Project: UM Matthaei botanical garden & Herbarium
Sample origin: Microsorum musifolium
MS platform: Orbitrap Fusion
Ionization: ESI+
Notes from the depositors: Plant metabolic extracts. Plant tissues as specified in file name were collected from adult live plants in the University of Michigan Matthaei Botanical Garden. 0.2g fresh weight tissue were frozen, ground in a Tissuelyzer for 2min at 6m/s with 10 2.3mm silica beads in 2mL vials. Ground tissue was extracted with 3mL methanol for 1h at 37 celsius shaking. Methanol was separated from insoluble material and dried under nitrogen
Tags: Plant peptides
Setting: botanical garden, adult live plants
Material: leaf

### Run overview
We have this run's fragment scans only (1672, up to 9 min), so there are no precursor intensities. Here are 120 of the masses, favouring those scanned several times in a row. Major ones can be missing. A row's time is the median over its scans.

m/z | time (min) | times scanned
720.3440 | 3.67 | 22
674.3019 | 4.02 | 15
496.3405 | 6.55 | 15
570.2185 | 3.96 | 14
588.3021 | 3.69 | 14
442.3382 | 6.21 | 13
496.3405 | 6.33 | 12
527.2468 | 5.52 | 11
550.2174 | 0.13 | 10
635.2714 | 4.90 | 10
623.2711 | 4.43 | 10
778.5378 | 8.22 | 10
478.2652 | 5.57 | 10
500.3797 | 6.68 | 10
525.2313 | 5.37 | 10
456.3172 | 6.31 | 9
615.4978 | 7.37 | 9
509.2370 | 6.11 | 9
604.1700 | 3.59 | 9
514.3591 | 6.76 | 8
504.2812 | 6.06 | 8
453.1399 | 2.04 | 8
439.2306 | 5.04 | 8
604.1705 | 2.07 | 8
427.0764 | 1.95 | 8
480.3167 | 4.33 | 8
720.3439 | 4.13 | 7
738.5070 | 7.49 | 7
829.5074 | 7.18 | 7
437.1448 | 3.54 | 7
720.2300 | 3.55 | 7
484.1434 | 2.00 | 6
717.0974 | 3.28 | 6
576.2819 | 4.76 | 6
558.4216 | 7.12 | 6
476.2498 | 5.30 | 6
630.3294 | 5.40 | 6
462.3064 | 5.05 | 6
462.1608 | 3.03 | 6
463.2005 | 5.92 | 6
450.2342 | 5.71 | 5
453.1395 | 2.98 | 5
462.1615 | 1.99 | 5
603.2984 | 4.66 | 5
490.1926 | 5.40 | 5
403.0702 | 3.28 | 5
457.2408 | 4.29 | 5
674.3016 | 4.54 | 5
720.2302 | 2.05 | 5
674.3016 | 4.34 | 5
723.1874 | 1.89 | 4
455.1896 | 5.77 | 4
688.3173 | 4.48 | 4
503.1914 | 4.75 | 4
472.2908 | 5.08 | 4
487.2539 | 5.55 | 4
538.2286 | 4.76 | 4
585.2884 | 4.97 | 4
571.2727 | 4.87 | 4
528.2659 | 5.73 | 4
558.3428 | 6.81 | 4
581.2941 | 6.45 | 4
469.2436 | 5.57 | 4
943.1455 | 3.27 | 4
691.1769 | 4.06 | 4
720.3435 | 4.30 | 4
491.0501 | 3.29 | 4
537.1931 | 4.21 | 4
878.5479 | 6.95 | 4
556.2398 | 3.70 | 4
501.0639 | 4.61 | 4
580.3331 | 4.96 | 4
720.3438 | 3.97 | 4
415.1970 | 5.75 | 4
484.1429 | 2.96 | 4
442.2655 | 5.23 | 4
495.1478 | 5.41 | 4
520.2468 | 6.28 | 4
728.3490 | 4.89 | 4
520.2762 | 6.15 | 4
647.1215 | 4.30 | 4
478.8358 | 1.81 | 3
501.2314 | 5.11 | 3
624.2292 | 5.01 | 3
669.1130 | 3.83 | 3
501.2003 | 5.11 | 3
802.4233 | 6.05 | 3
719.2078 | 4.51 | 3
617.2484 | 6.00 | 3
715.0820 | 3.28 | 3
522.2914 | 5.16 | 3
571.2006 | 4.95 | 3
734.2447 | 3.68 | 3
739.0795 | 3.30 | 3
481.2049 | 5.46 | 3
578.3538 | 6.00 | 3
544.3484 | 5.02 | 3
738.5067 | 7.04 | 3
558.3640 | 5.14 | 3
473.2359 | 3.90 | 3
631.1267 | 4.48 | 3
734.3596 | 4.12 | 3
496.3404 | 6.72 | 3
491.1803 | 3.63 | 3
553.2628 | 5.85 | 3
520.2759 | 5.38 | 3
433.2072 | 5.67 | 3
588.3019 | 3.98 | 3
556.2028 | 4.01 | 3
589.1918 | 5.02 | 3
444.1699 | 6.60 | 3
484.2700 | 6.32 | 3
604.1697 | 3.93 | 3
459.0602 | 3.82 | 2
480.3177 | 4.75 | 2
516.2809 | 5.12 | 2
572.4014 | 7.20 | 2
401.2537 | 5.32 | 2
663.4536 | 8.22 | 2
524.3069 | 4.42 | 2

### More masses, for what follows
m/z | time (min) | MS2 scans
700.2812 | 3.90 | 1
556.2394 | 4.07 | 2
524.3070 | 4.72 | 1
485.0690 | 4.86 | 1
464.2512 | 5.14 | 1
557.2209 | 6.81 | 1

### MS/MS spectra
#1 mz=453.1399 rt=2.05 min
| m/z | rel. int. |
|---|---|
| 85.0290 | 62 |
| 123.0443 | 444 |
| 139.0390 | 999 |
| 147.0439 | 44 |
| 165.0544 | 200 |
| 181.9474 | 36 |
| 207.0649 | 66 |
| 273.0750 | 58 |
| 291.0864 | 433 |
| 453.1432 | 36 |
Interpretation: [M+H]+ of C21H24O11; a weak lead is Catechin 7-O-glucopyranoside, OCC1OC(Oc2cc(O)c3c(c2)OC(c2ccc(O)c(O)c2)C(O)C3)C(O)C(O)C1O or something close to it. (p = 0.53). Likely class: Flavonoids.
Peak formulas, by exact mass: m/z 453.1432 precursor | m/z 291.0864 C15H15O6+ loss of C6H10O5 | m/z 273.0750 C15H13O5+ loss of C6H12O6 | m/z 207.0649 C11H11O4+ | m/z 165.0544 C9H9O3+ | m/z 147.0439 C9H7O2+ | m/z 139.0390 C7H7O3+ | m/z 123.0443 C7H7O2+ | m/z 85.0290 C4H5O2+
Ranked candidates for C21H24O11 [M+H]+: Catechin 7-O-glucopyranoside, OCC1OC(Oc2cc(O)c3c(c2)OC(c2ccc(O)c(O)c2)C(O)C3)C(O)C(O)C1O, p=0.31 | Catechin-5-O-glucoside, OCC1OC(Oc2cc(O)cc3c2CC(O)C(c2ccc(O)c(O)c2)O3)C(O)C(O)C1O, p=0.17 | Catechin 4'-O-glucopyranoside, OCC1OC(Oc2ccc(C3Oc4cc(O)cc(O)c4CC3O)cc2O)C(O)C(O)C1O, p=0.07 | Catechin 3'-glucoside, OCC1OC(Oc2cc(C3Oc4cc(O)cc(O)c4CC3O)ccc2O)C(O)C(O)C1O, p=0.05 | something else, p=0.40

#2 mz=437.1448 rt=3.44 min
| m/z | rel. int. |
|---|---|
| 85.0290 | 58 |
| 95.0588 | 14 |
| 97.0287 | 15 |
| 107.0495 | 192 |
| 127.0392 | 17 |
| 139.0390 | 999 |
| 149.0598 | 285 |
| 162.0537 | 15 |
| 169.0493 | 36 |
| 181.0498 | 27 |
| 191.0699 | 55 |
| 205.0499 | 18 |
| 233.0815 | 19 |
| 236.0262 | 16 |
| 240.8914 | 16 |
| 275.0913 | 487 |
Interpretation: [M+H]+ of C21H24O10: OCC1OC(Oc2cc(O)c3c(c2)OC(c2ccc(O)cc2)C(O)C3)C(O)C(O)C1O, or an isomer much like it. (p = 0.94). Likely class: Flavonoids.
Peak formulas, by exact mass: m/z 275.0913 C15H15O5+ loss of C6H10O5 | m/z 191.0699 C11H11O3+ | m/z 149.0598 C9H9O2+ | m/z 139.0390 C7H7O3+ | m/z 107.0495 C7H7O+ | m/z 85.0290 C4H5O2+
Ranked candidates for C21H24O10 [M+H]+: OCC1OC(Oc2cc(O)c3c(c2)OC(c2ccc(O)cc2)C(O)C3)C(O)C(O)C1O, p=0.39 | epiafzelechin 3-o-beta-d-allopyranoside, OCC1OC(OC2Cc3c(O)cc(O)cc3OC2c2ccc(O)cc2)C(O)C(O)C1O, p=0.07 | OCC1OC(Oc2cc(O)cc3c2CC(O)C(c2ccc(O)cc2)O3)C(O)C(O)C1O, p=0.04 | OCC1OC(Oc2ccc(C3Oc4cc(O)cc(O)c4CC3O)cc2)C(O)C(O)C1O, p=0.04 | something else, p=0.46

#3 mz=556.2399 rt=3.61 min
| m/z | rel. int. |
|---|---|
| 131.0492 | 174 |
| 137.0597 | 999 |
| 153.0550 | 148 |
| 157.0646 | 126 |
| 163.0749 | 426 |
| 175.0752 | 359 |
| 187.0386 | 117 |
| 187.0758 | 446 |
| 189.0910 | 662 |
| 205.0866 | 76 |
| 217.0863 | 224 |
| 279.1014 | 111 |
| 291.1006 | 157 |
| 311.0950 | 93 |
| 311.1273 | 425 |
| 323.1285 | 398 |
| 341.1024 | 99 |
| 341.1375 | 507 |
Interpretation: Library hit: c1(O)ccc(C(O)C2COC(c3ccc(OC4OC(CO)C(O)C(O)C4O)c(OC)c3)C2CO)cc1OC; C26H34O12; [M+NH4]+. A positional isomer or stereoisomer could give the same spectrum.
Peak formulas, by exact mass: m/z 291.1006 C19H15O3+ | m/z 279.1014 C18H15O3+ | m/z 217.0863 C13H13O3+ | m/z 205.0866 C12H13O3+ | m/z 189.0910 C12H13O2+ | m/z 187.0758 C12H11O2+ | m/z 175.0752 C11H11O2+ | m/z 163.0749 C10H11O2+ | m/z 157.0646 C11H9O+ | m/z 153.0550 C8H9O3+ | m/z 137.0597 C8H9O2+

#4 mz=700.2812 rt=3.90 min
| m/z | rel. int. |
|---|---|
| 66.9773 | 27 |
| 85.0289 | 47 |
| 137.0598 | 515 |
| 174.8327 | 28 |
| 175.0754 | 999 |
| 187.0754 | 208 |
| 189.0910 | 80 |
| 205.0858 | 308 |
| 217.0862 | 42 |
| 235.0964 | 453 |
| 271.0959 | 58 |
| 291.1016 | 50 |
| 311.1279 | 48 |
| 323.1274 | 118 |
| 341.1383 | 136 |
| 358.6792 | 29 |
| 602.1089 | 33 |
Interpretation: Neutral formula C32H42O16 ([M+NH4]+); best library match Pinoresinol diglucoside, SMILES COc1cc(C2OCC3C(c4ccc(OC5OC(CO)C(O)C(O)C5O)c(OC)c4)OCC23)ccc1OC1OC(CO)C(O)C(O)C1O. Stereochemistry is not determined. Belongs to Lignans, neolignans and related compounds / Lignan glycosides.
Peak formulas, by exact mass: m/z 341.1383 C20H21O5+ | m/z 323.1274 C20H19O4+ | m/z 311.1279 C19H19O4+ | m/z 291.1016 C19H15O3+ | m/z 271.0959 C16H15O4+ | m/z 235.0964 C13H15O4+ | m/z 217.0862 C13H13O3+ | m/z 205.0858 C12H13O3+ | m/z 189.0910 C12H13O2+ | m/z 187.0754 C12H11O2+ | m/z 175.0754 C11H11O2+ | m/z 137.0598 C8H9O2+ | m/z 85.0289 C4H5O2+

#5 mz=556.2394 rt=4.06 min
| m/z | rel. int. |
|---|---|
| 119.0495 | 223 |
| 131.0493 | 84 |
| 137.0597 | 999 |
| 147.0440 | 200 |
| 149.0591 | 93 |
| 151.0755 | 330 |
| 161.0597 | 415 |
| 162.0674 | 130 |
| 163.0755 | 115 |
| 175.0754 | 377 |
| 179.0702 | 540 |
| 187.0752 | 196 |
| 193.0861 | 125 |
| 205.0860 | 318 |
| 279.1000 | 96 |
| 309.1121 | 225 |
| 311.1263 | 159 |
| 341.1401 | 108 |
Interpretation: [M+NH4]+ of C26H34O12; a weak lead is COc1cc(C(OC2OC(CO)C(O)C(O)C2O)C(CO)Oc2ccc(C=CCO)cc2OC)ccc1O or something close to it. (p = 0.53).
Peak formulas, by exact mass: m/z 205.0860 C12H13O3+ | m/z 193.0861 C11H13O3+ | m/z 187.0752 C12H11O2+ | m/z 179.0702 C10H11O3+ | m/z 175.0754 C11H11O2+ | m/z 163.0755 C10H11O2+ | m/z 162.0674 C10H10O2+• | m/z 161.0597 C10H9O2+ | m/z 151.0755 C9H11O2+ | m/z 149.0591 C9H9O2+ | m/z 147.0440 C9H7O2+ | m/z 137.0597 C8H9O2+ | m/z 131.0493 C9H7O+ | m/z 119.0495 C8H7O+

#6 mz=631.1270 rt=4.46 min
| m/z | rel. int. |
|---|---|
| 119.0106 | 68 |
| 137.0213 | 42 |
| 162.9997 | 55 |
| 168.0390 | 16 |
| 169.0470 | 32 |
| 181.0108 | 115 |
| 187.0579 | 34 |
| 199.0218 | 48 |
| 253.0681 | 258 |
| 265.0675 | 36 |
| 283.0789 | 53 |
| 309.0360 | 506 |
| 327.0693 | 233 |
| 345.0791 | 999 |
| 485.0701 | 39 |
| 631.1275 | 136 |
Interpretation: [M+Na]+ of C27H28O16; a weak lead is CC1OC(OC2C(Oc3c(-c4ccc(O)cc4)oc4cc(O)cc(O)c4c3=O)OC(C(=O)O)C(O)C2O)C(O)C(O)C1O or something close to it. (p = 0.52). Likely class: Flavonoids.
Peak formulas, by exact mass: m/z 631.1275 precursor | m/z 345.0791 C12H18NaO10+ | m/z 327.0693 C12H16NaO9+ | m/z 309.0360 C15H10NaO6+ | m/z 283.0789 C11H16NaO7+ | m/z 253.0681 C10H14NaO6+ | m/z 199.0218 C6H8NaO6+ | m/z 181.0108 C6H6NaO5+ | m/z 162.9997 C6H4NaO4+ | m/z 137.0213 C5H6NaO3+ | m/z 119.0106 C5H4NaO2+

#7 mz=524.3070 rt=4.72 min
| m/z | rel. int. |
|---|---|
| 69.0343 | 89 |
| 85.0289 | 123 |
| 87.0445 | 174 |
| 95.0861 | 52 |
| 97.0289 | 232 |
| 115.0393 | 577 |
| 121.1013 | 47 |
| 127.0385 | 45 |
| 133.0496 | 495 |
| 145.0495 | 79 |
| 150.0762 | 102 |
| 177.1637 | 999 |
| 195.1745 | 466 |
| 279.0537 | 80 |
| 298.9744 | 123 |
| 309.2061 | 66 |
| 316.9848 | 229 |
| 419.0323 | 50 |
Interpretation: [M+NH4]+ of C24H42O11; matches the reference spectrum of CC1CC(OC2OC(COC3OCC(O)(CO)C3O)C(O)C(O)C2O)CC(C)(C)C1C=CC(C)O. Regioisomers cannot be ruled out by MS2.
Peak formulas, by exact mass: m/z 195.1745 C13H23O+ | m/z 177.1637 C13H21+ | m/z 150.0762 C5H12NO4+ | m/z 145.0495 C6H9O4+ | m/z 133.0496 C5H9O4+ | m/z 127.0385 C6H7O3+ | m/z 121.1013 C9H13+ | m/z 115.0393 C5H7O3+ | m/z 97.0289 C5H5O2+ | m/z 87.0445 C4H7O2+ | m/z 85.0289 C4H5O2+

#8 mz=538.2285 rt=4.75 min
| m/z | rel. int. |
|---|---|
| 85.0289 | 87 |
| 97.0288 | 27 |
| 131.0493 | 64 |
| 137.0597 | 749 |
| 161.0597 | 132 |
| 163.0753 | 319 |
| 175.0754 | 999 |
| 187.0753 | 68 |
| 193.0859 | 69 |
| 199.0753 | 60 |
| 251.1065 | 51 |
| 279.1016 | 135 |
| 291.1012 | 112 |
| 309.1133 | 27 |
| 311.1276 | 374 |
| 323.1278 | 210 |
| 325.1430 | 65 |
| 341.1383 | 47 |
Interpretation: [M+NH4]+ of C26H32O11; a weak lead is COc1cc(C2Oc3c(OC)cc(C=CCO)cc3C2COC2OC(CO)C(O)C(O)C2O)ccc1O or something close to it. (p = 0.52). Likely class: 2-arylbenzofuran flavonoids.
Peak formulas, by exact mass: m/z 341.1383 C20H21O5+ loss of C6H15NO6 | m/z 325.1430 C20H21O4+ | m/z 311.1276 C19H19O4+ | m/z 291.1012 C19H15O3+ | m/z 279.1016 C18H15O3+ | m/z 251.1065 C17H15O2+ | m/z 199.0753 C13H11O2+ | m/z 193.0859 C11H13O3+ | m/z 187.0753 C12H11O2+ | m/z 175.0754 C11H11O2+ | m/z 163.0753 C10H11O2+ | m/z 161.0597 C10H9O2+ | m/z 137.0597 C8H9O2+ | m/z 131.0493 C9H7O+ | m/z 85.0289 C4H5O2+

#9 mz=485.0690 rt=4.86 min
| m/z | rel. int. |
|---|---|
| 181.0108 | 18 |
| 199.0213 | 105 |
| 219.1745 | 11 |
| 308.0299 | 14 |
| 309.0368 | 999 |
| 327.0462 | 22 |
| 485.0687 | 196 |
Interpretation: [M+Na]+ of C21H18O12; a weak lead is Kaempferol 3-glucuronide, O=C(O)C1OC(Oc2c(-c3ccc(O)cc3)oc3cc(O)cc(O)c3c2=O)C(O)C(O)C1O or something close to it. (p = 0.62). Likely class: Flavonoids.
Peak formulas, by exact mass: m/z 485.0687 precursor | m/z 309.0368 C15H10NaO6+ loss of C6H8O6 | m/z 199.0213 C6H8NaO6+

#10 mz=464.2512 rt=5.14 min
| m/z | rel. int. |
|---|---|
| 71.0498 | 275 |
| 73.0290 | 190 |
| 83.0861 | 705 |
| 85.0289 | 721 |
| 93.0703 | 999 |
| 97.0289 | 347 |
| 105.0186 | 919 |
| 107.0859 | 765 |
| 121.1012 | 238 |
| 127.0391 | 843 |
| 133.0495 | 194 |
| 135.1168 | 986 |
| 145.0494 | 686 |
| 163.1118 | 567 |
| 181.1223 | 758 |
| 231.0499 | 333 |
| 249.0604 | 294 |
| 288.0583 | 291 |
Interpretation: [M+NH4]+ of C21H34O10; probably CC1(C)C2CC=C(COC3OC(COC4OCC(O)(CO)C4O)C(O)C(O)C3O)C1C2 or a near isomer. This scan alone may not settle the call. (p = 0.73).
Peak formulas, by exact mass: m/z 249.0604 C9H13O8+ | m/z 231.0499 C9H11O7+ | m/z 181.1223 C11H17O2+ | m/z 163.1118 C11H15O+ | m/z 145.0494 C6H9O4+ | m/z 135.1168 C10H15+ | m/z 133.0495 C5H9O4+ | m/z 127.0391 C6H7O3+ | m/z 121.1012 C9H13+ | m/z 107.0859 C8H11+ | m/z 105.0186 C3H5O4+ | m/z 97.0289 C5H5O2+ | m/z 93.0703 C7H9+ | m/z 85.0289 C4H5O2+ | m/z 83.0861 C6H11+ | m/z 73.0290 C3H5O2+ | m/z 71.0498 C4H7O+
Ranked candidates for C21H34O10 [M+NH4]+: CC1(C)C2CC=C(COC3OC(COC4OC(CO)C(O)C4O)C(O)C(O)C3O)C1C2, p=0.06 | CC1(C)C2CC=C(COC3OC(COC4OCC(O)(CO)C4O)C(O)C(O)C3O)C1C2, p=0.06 | CC1(C)C2C=C(COC3OC(COC4OCC(O)(CO)C4O)C(O)C(O)C3O)CC1C2, p=0.06 | CC1(C)C2CC=C(COC3OC(COC4OCC(O)C(O)C4O)C(O)C(O)C3O)C1C2, p=0.04 | something else, p=0.78

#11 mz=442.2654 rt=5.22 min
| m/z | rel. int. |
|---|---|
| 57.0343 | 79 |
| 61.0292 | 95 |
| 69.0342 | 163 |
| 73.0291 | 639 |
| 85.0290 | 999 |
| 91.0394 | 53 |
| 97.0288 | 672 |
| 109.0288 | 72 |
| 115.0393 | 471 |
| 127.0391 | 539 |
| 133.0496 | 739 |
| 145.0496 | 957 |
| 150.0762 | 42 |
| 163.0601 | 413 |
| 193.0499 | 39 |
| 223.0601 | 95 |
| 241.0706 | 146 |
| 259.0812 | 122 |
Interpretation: C19H36O10, seen as [M+NH4]+. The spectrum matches 2-octoxy-6-[[(2S,3R,4S,5R)-3,4,5-trihydroxyoxan-2-yl]oxymethyl]oxane-3,4,5-triol, CCCCCCCCOC1OC(COC2OCC(O)C(O)C2O)C(O)C(O)C1O (MSI level 2). Stereochemistry is not determined.
Peak formulas, by exact mass: m/z 241.0706 C11H13O6+ | m/z 223.0601 C11H11O5+ | m/z 193.0499 C10H9O4+ | m/z 163.0601 C6H11O5+ | m/z 150.0762 C5H12NO4+ | m/z 145.0496 C6H9O4+ | m/z 133.0496 C5H9O4+ | m/z 127.0391 C6H7O3+ | m/z 115.0393 C5H7O3+ | m/z 109.0288 C6H5O2+ | m/z 97.0288 C5H5O2+ | m/z 91.0394 C3H7O3+ | m/z 85.0290 C4H5O2+ | m/z 73.0291 C3H5O2+ | m/z 69.0342 C4H5O+ | m/z 61.0292 C2H5O2+ | m/z 57.0343 C3H5O+

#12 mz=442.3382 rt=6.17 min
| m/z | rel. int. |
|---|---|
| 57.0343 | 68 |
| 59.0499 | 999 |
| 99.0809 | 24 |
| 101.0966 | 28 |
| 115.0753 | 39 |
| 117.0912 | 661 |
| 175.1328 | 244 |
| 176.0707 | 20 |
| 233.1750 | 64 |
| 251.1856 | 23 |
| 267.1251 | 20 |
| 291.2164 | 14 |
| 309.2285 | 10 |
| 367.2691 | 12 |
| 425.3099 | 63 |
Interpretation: Likely PPG (7), CC(O)COC(C)COC(C)COC(C)COC(C)COC(C)COC(C)CO (C21H44O8, [M+NH4]+). (p = 0.86). Likely class: Organooxygen compounds.
Peak formulas, by exact mass: m/z 425.3099 C21H45O8+ loss of NH3 | m/z 233.1750 C12H25O4+ | m/z 175.1328 C9H19O3+ | m/z 117.0912 C6H13O2+ | m/z 59.0499 C3H7O+ | m/z 57.0343 C3H5O+
Ranked candidates for C21H44O8 [M+NH4]+: PPG (7), CC(O)COC(C)COC(C)COC(C)COC(C)COC(C)COC(C)CO, p=0.86 | CC(O)COCC(C)OCC(C)OCC(C)OCC(C)OCC(C)OCC(C)O, p=0.03 | something else, p=0.11

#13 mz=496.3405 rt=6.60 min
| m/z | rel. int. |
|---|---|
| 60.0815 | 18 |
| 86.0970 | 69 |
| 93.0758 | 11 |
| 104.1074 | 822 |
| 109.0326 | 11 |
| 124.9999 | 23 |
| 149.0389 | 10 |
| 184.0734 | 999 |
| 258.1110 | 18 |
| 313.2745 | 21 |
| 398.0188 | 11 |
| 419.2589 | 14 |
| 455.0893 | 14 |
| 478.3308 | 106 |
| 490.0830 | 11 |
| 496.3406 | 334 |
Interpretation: Level 3: LPC 16:0 | C24H50NO7P | [M+H]+. Branching and the place of the chain on the backbone are not determined.
Peak formulas, by exact mass: m/z 496.3406 precursor | m/z 478.3308 C24H49NO6P+ loss of H2O | m/z 184.0734 C5H15NO4P+ | m/z 104.1074 C5H14NO+ | m/z 86.0970 C5H12N+

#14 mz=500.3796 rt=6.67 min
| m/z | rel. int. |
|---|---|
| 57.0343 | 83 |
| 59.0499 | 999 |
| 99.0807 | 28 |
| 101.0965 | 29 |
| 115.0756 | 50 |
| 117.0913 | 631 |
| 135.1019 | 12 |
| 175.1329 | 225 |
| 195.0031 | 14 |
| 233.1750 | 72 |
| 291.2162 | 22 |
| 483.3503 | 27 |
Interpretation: Likely PPG (8), CC(O)COC(C)COC(C)COC(C)COC(C)COC(C)COC(C)COC(C)CO (C24H50O9, [M+NH4]+). (p = 0.72). Likely class: Organooxygen compounds.
Peak formulas, by exact mass: m/z 233.1750 C12H25O4+ | m/z 175.1329 C9H19O3+ | m/z 117.0913 C6H13O2+ | m/z 115.0756 C6H11O2+ | m/z 59.0499 C3H7O+ | m/z 57.0343 C3H5O+
Ranked candidates for C24H50O9 [M+NH4]+: PPG (8), CC(O)COC(C)COC(C)COC(C)COC(C)COC(C)COC(C)COC(C)CO, p=0.72 | CC(O)COC(C)COC(C)COC(C)COCC(C)OCC(C)OCC(C)OCC(C)O, p=0.06 | something else, p=0.22

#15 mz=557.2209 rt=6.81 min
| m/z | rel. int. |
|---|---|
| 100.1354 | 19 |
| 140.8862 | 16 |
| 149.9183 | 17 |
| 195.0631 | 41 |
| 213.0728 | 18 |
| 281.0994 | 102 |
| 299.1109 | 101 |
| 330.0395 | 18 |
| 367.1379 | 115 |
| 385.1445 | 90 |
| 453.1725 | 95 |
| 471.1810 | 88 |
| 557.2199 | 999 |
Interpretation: Likely CC(O)CC(=O)OC(C)CC(=O)OC(C)CC(=O)OC(C)CC(=O)OC(C)CC(=O)OC(C)CC(=O)O (C24H38O13, [M+Na]+). (p = 0.79). Likely class: Carboxylic acids and derivatives.
Peak formulas, by exact mass: m/z 557.2199 precursor | m/z 453.1725 C20H30NaO10+ loss of C4H8O3 | m/z 299.1109 C12H20NaO7+ | m/z 281.0994 C12H18NaO6+ | m/z 213.0728 C8H14NaO5+ | m/z 195.0631 C8H12NaO4+
Ranked candidates for C24H38O13 [M+Na]+: CC(O)CC(=O)OC(C)CC(=O)OC(C)CC(=O)OC(C)CC(=O)OC(C)CC(=O)OC(C)CC(=O)O, p=0.79 | something else, p=0.21

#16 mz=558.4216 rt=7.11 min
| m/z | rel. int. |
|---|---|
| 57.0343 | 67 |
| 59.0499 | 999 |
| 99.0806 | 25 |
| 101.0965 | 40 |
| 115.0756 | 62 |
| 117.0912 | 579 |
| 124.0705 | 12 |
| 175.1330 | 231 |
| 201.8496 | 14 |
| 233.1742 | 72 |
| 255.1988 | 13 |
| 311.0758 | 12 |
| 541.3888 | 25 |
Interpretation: [M+NH4]+ of C27H56O10: PPG (9), CC(O)COC(C)COC(C)COC(C)COC(C)COC(C)COC(C)COC(C)COC(C)CO. (p = 0.97). Likely class: Organooxygen compounds.
Peak formulas, by exact mass: m/z 233.1742 C12H25O4+ | m/z 175.1330 C9H19O3+ | m/z 117.0912 C6H13O2+ | m/z 115.0756 C6H11O2+ | m/z 101.0965 C6H13O+ | m/z 59.0499 C3H7O+ | m/z 57.0343 C3H5O+
Ranked candidates for C27H56O10 [M+NH4]+: PPG (9), CC(O)COC(C)COC(C)COC(C)COC(C)COC(C)COC(C)COC(C)COC(C)CO, p=0.97 | something else, p=0.03

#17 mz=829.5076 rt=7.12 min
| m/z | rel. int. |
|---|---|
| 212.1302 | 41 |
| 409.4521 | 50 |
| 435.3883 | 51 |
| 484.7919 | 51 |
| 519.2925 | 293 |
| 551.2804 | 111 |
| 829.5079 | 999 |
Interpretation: Tentatively Telithromycin, CCC1OC(=O)C(C)C(=O)C(C)C(OC2OC(C)CC(N(C)C)C2O)C(C)(OC)CC(C)C(=O)C(C)C2N(CCCCn3cnc(-c4cccnc4)c3)C(=O)OC12C (C43H65N5O10, [M+NH4]+). (p = 0.64).
Peak formulas, by exact mass: m/z 829.5079 precursor | m/z 551.2804 C25H39N6O8+ | m/z 409.4521 C27H57N2+ | m/z 212.1302 C14H16N2+•
Ranked candidates for C43H65N5O10 [M+NH4]+: Telithromycin, CCC1OC(=O)C(C)C(=O)C(C)C(OC2OC(C)CC(N(C)C)C2O)C(C)(OC)CC(C)C(=O)C(C)C2N(CCCCn3cnc(-c4cccnc4)c3)C(=O)OC12C, p=0.64 | something else, p=0.36

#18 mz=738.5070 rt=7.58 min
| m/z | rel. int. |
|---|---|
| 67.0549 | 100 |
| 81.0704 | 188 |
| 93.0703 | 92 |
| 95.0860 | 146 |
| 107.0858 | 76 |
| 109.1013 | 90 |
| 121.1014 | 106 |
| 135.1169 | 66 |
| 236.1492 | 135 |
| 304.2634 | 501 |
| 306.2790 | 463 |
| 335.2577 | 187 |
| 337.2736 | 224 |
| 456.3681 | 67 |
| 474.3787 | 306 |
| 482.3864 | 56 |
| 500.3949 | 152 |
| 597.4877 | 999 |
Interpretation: Lipid: PE 36:5 (C41H72NO8P, [M+H]+).
Peak formulas, by exact mass: m/z 597.4877 C39H65O4+ loss of C2H8NO4P | m/z 456.3681 C26H50NO5+ | m/z 337.2736 C21H37O3+ | m/z 335.2577 C21H35O3+ | m/z 306.2790 C20H36NO+ | m/z 304.2634 C20H34NO+ | m/z 236.1492 C10H22NO5+ | m/z 135.1169 C10H15+ | m/z 121.1014 C9H13+ | m/z 109.1013 C8H13+ | m/z 107.0858 C8H11+ | m/z 95.0860 C7H11+ | m/z 93.0703 C7H9+ | m/z 81.0704 C6H9+ | m/z 67.0549 C5H7+

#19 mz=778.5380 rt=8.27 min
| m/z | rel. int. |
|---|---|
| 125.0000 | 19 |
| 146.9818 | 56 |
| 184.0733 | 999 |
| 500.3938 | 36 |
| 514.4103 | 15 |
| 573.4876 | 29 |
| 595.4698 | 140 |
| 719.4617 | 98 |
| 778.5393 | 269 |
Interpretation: [M+H]+ of PC 36:6, C44H76NO8P. (p = 0.97).
Peak formulas, by exact mass: m/z 778.5393 precursor | m/z 595.4698 C32H68O7P+ loss of C12H9NO | m/z 184.0733 C5H15NO4P+

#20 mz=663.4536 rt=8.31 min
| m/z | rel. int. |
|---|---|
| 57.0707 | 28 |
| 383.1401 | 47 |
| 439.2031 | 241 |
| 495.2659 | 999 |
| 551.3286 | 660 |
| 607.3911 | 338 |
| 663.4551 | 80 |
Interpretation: Putatively Tris(2,4-di-tert-butylphenyl)phosphate (C42H63O4P, [M+H]+): CC(C)(C)c1ccc(OP(=O)(Oc2ccc(C(C)(C)C)cc2C(C)(C)C)Oc2ccc(C(C)(C)C)cc2C(C)(C)C)c(C(C)(C)C)c1. (Organic acids and derivatives / Organic phosphoric acids and derivatives).
Peak formulas, by exact mass: m/z 663.4551 precursor | m/z 607.3911 C38H56O4P+ loss of C4H8 | m/z 551.3286 C34H48O4P+ loss of C8H16 | m/z 495.2659 C30H40O4P+ loss of C12H24 | m/z 439.2031 C26H32O4P+ | m/z 383.1401 C22H24O4P+

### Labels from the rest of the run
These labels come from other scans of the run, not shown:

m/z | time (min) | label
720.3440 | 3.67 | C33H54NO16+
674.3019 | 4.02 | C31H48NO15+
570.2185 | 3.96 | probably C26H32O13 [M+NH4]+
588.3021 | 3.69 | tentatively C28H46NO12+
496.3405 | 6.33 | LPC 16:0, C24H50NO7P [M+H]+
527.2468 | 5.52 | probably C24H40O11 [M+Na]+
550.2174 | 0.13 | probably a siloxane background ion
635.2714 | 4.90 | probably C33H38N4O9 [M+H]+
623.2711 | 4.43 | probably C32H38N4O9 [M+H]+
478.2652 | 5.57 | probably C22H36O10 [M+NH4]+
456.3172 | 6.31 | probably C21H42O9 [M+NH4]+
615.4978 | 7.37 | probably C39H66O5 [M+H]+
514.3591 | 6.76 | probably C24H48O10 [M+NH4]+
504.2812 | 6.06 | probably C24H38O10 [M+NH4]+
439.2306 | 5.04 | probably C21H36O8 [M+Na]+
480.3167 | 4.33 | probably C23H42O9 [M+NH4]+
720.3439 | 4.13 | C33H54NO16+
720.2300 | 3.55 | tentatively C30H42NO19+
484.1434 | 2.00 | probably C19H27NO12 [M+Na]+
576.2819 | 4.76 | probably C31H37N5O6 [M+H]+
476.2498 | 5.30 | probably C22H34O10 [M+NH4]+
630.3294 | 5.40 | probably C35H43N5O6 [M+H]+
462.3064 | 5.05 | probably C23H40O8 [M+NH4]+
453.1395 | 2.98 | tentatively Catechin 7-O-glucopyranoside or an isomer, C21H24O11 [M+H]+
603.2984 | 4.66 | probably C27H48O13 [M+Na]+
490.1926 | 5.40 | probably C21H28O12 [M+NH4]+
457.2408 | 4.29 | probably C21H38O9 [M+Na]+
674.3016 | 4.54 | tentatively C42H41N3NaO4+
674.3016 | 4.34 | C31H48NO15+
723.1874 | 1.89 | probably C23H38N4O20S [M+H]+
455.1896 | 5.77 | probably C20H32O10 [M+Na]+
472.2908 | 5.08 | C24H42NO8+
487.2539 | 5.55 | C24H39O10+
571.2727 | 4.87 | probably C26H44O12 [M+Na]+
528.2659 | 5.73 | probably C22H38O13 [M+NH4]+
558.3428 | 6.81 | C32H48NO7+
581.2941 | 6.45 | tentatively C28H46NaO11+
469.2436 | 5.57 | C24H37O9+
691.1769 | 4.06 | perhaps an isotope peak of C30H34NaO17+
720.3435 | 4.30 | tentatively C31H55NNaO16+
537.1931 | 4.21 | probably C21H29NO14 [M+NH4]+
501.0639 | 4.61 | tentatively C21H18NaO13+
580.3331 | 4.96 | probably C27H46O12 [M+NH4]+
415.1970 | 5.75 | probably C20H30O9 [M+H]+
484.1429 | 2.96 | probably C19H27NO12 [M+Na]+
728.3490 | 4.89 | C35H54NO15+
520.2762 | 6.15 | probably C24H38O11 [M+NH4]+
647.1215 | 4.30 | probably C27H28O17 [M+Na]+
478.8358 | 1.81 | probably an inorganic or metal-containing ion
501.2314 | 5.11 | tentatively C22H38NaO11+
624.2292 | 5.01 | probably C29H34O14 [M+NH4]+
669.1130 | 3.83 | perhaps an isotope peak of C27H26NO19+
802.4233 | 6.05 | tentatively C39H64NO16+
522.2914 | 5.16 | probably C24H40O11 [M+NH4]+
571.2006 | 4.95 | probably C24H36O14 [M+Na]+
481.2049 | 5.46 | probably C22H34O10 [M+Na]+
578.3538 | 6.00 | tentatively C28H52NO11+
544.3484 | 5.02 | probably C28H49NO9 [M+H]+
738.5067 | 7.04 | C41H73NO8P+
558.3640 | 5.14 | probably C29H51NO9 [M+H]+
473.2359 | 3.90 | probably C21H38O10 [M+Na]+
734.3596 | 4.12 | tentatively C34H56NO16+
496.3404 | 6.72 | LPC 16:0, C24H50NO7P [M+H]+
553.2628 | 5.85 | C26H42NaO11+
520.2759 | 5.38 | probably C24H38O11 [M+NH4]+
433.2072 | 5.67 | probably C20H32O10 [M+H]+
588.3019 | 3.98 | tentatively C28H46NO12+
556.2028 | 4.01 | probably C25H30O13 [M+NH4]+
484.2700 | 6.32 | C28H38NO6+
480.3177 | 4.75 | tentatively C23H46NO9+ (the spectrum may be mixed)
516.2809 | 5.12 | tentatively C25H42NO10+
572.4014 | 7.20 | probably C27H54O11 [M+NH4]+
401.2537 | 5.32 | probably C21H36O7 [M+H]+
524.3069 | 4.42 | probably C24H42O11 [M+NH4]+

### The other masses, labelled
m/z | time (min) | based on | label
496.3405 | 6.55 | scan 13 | LPC 16:0, C24H50NO7P [M+H]+
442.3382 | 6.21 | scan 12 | likely PPG (7), C21H44O8 [M+NH4]+, usually a lab contaminant
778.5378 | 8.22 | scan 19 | PC 36:6, C44H76NO8P [M+H]+
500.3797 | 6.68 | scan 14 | likely PPG (8), C24H50O9 [M+NH4]+, usually a lab contaminant
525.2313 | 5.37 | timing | probably [M+Na]+ of the molecule that gives 520.2759 (C24H38O11)
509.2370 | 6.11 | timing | probably [M+Na]+ of the molecule that gives 504.2812 (C24H38O10)
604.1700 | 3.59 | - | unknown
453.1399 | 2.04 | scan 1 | tentatively Catechin 7-O-glucopyranoside or an isomer, C21H24O11 [M+H]+
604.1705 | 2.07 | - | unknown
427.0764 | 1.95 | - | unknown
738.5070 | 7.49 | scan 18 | PE 36:5, C41H72NO8P [M+H]+
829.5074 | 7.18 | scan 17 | tentatively Telithromycin, C43H65N5O10 [M+NH4]+
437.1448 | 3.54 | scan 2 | OCC1OC(Oc2cc(O)c3c(c2)OC(c2ccc(O)cc2)C(O)C3)C(O)C(O)C1O or an isomer, C21H24O10 [M+H]+
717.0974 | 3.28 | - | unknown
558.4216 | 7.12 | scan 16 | PPG (9), C27H56O10 [M+NH4]+, usually a lab contaminant
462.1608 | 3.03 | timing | probably [M+H]+ of the molecule that gives 484.1429 (C19H27NO12)
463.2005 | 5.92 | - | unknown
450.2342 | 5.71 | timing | probably [M+NH4]+ of the molecule that gives 433.2072 (C20H32O10)
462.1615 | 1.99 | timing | probably [M+H]+ of the molecule that gives 484.1434 (C19H27NO12)
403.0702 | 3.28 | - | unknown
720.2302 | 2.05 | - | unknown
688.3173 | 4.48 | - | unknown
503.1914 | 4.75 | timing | probably [M+H-H2O]+ of the molecule that gives 538.2286 (C26H32O11)
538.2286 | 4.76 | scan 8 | tentatively COc1cc(C2Oc3c(OC)cc(C=CCO)cc3C2COC2OC(CO)C(O)C(O)C2O)ccc1O or an isomer, C26H32O11 [M+NH4]+
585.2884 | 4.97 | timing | probably [M+Na]+ of the molecule that gives 580.3331 (C27H46O12)
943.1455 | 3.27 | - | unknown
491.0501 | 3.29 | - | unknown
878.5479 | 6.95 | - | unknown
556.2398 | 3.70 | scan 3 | putatively COc1cc(C(O)C2COC(c3ccc(OC4OC(CO)C(O)C(O)C4O)c(OC)c3)C2CO)ccc1O or an isomer, C26H34O12 [M+NH4]+
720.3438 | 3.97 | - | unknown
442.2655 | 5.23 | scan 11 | putatively 2-octoxy-6-[[(2S,3R,4S,5R)-3,4,5-trihydroxyoxan-2-yl]oxymethyl]oxane-3,4,5-triol or an isomer, C19H36O10 [M+NH4]+
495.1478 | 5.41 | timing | probably [M+Na]+ of the molecule that gives 490.1926 (C21H28O12)
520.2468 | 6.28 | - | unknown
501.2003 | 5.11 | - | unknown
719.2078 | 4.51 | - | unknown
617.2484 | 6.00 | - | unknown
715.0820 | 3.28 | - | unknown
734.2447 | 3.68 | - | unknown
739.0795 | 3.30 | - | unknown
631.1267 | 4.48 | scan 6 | tentatively CC1OC(OC2C(Oc3c(-c4ccc(O)cc4)oc4cc(O)cc(O)c4c3=O)OC(C(=O)O)C(O)C2O)C(O)C(O)C1O or an isomer, C27H28O16 [M+Na]+
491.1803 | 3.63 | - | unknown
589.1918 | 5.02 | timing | probably [M+H-H2O]+ of the molecule that gives 624.2292 (C29H34O14)
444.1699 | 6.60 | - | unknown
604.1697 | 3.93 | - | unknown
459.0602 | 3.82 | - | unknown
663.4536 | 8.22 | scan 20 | putatively Tris(2,4-di-tert-butylphenyl)phosphate, C42H63O4P [M+H]+, usually a lab contaminant
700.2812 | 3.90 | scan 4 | putatively Pinoresinol diglucoside or an isomer, C32H42O16 [M+NH4]+
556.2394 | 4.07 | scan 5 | tentatively COc1cc(C(OC2OC(CO)C(O)C(O)C2O)C(CO)Oc2ccc(C=CCO)cc2OC)ccc1O or an isomer, C26H34O12 [M+NH4]+
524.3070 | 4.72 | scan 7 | putatively CC(O)C=CC1C(C)CC(OC2OC(COC3OCC(O)(CO)C3O)C(O)C(O)C2O)CC1(C)C or an isomer, C24H42O11 [M+NH4]+
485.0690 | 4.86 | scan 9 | tentatively Kaempferol 3-glucuronide or an isomer, C21H18O12 [M+Na]+
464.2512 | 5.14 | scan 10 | likely CC1(C)C2CC=C(COC3OC(COC4OCC(O)(CO)C4O)C(O)C(O)C3O)C1C2 or an isomer, C21H34O10 [M+NH4]+
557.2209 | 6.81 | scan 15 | likely CC(O)CC(=O)OC(C)CC(=O)OC(C)CC(=O)OC(C)CC(=O)OC(C)CC(=O)OC(C)CC(=O)O, C24H38O13 [M+Na]+, usually a lab contaminant

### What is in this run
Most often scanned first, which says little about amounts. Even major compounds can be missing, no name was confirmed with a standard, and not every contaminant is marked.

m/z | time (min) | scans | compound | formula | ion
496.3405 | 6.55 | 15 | LPC 16:0 | C24H50NO7P | [M+H]+
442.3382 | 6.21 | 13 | likely PPG (7), usually a lab contaminant | C21H44O8 | [M+NH4]+
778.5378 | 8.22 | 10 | PC 36:6 | C44H76NO8P | [M+H]+
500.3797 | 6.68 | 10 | likely PPG (8), usually a lab contaminant | C24H50O9 | [M+NH4]+
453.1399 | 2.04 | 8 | tentatively Catechin 7-O-glucopyranoside or an isomer | C21H24O11 | [M+H]+
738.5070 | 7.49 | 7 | PE 36:5 | C41H72NO8P | [M+H]+
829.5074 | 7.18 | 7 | tentatively Telithromycin | C43H65N5O10 | [M+NH4]+
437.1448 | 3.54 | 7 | OCC1OC(Oc2cc(O)c3c(c2)OC(c2ccc(O)cc2)C(O)C3)C(O)C(O)C1O or an isomer | C21H24O10 | [M+H]+
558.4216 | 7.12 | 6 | PPG (9), usually a lab contaminant | C27H56O10 | [M+NH4]+
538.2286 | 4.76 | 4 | tentatively COc1cc(C2Oc3c(OC)cc(C=CCO)cc3C2COC2OC(CO)C(O)C(O)C2O)ccc1O or an isomer | C26H32O11 | [M+NH4]+
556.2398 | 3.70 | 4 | putatively COc1cc(C(O)C2COC(c3ccc(OC4OC(CO)C(O)C(O)C4O)c(OC)c3)C2CO)ccc1O or an isomer | C26H34O12 | [M+NH4]+
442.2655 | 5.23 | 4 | putatively 2-octoxy-6-[[(2S,3R,4S,5R)-3,4,5-trihydroxyoxan-2-yl]oxymethyl]oxane-3,4,5-triol or an isomer | C19H36O10 | [M+NH4]+
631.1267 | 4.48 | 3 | tentatively CC1OC(OC2C(Oc3c(-c4ccc(O)cc4)oc4cc(O)cc(O)c4c3=O)OC(C(=O)O)C(O)C2O)C(O)C(O)C1O or an isomer | C27H28O16 | [M+Na]+
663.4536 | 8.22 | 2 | putatively Tris(2,4-di-tert-butylphenyl)phosphate, usually a lab contaminant | C42H63O4P | [M+H]+
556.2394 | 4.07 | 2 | tentatively COc1cc(C(OC2OC(CO)C(O)C(O)C2O)C(CO)Oc2ccc(C=CCO)cc2OC)ccc1O or an isomer | C26H34O12 | [M+NH4]+
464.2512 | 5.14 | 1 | likely CC1(C)C2CC=C(COC3OC(COC4OCC(O)(CO)C4O)C(O)C(O)C3O)C1C2 or an isomer | C21H34O10 | [M+NH4]+
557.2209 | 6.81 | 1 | likely CC(O)CC(=O)OC(C)CC(=O)OC(C)CC(=O)OC(C)CC(=O)OC(C)CC(=O)OC(C)CC(=O)O, usually a lab contaminant | C24H38O13 | [M+Na]+
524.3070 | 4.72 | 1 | putatively CC(O)C=CC1C(C)CC(OC2OC(COC3OCC(O)(CO)C3O)C(O)C(O)C2O)CC1(C)C or an isomer | C24H42O11 | [M+NH4]+
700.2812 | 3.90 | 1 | putatively Pinoresinol diglucoside or an isomer | C32H42O16 | [M+NH4]+
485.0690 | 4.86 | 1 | tentatively Kaempferol 3-glucuronide or an isomer | C21H18O12 | [M+Na]+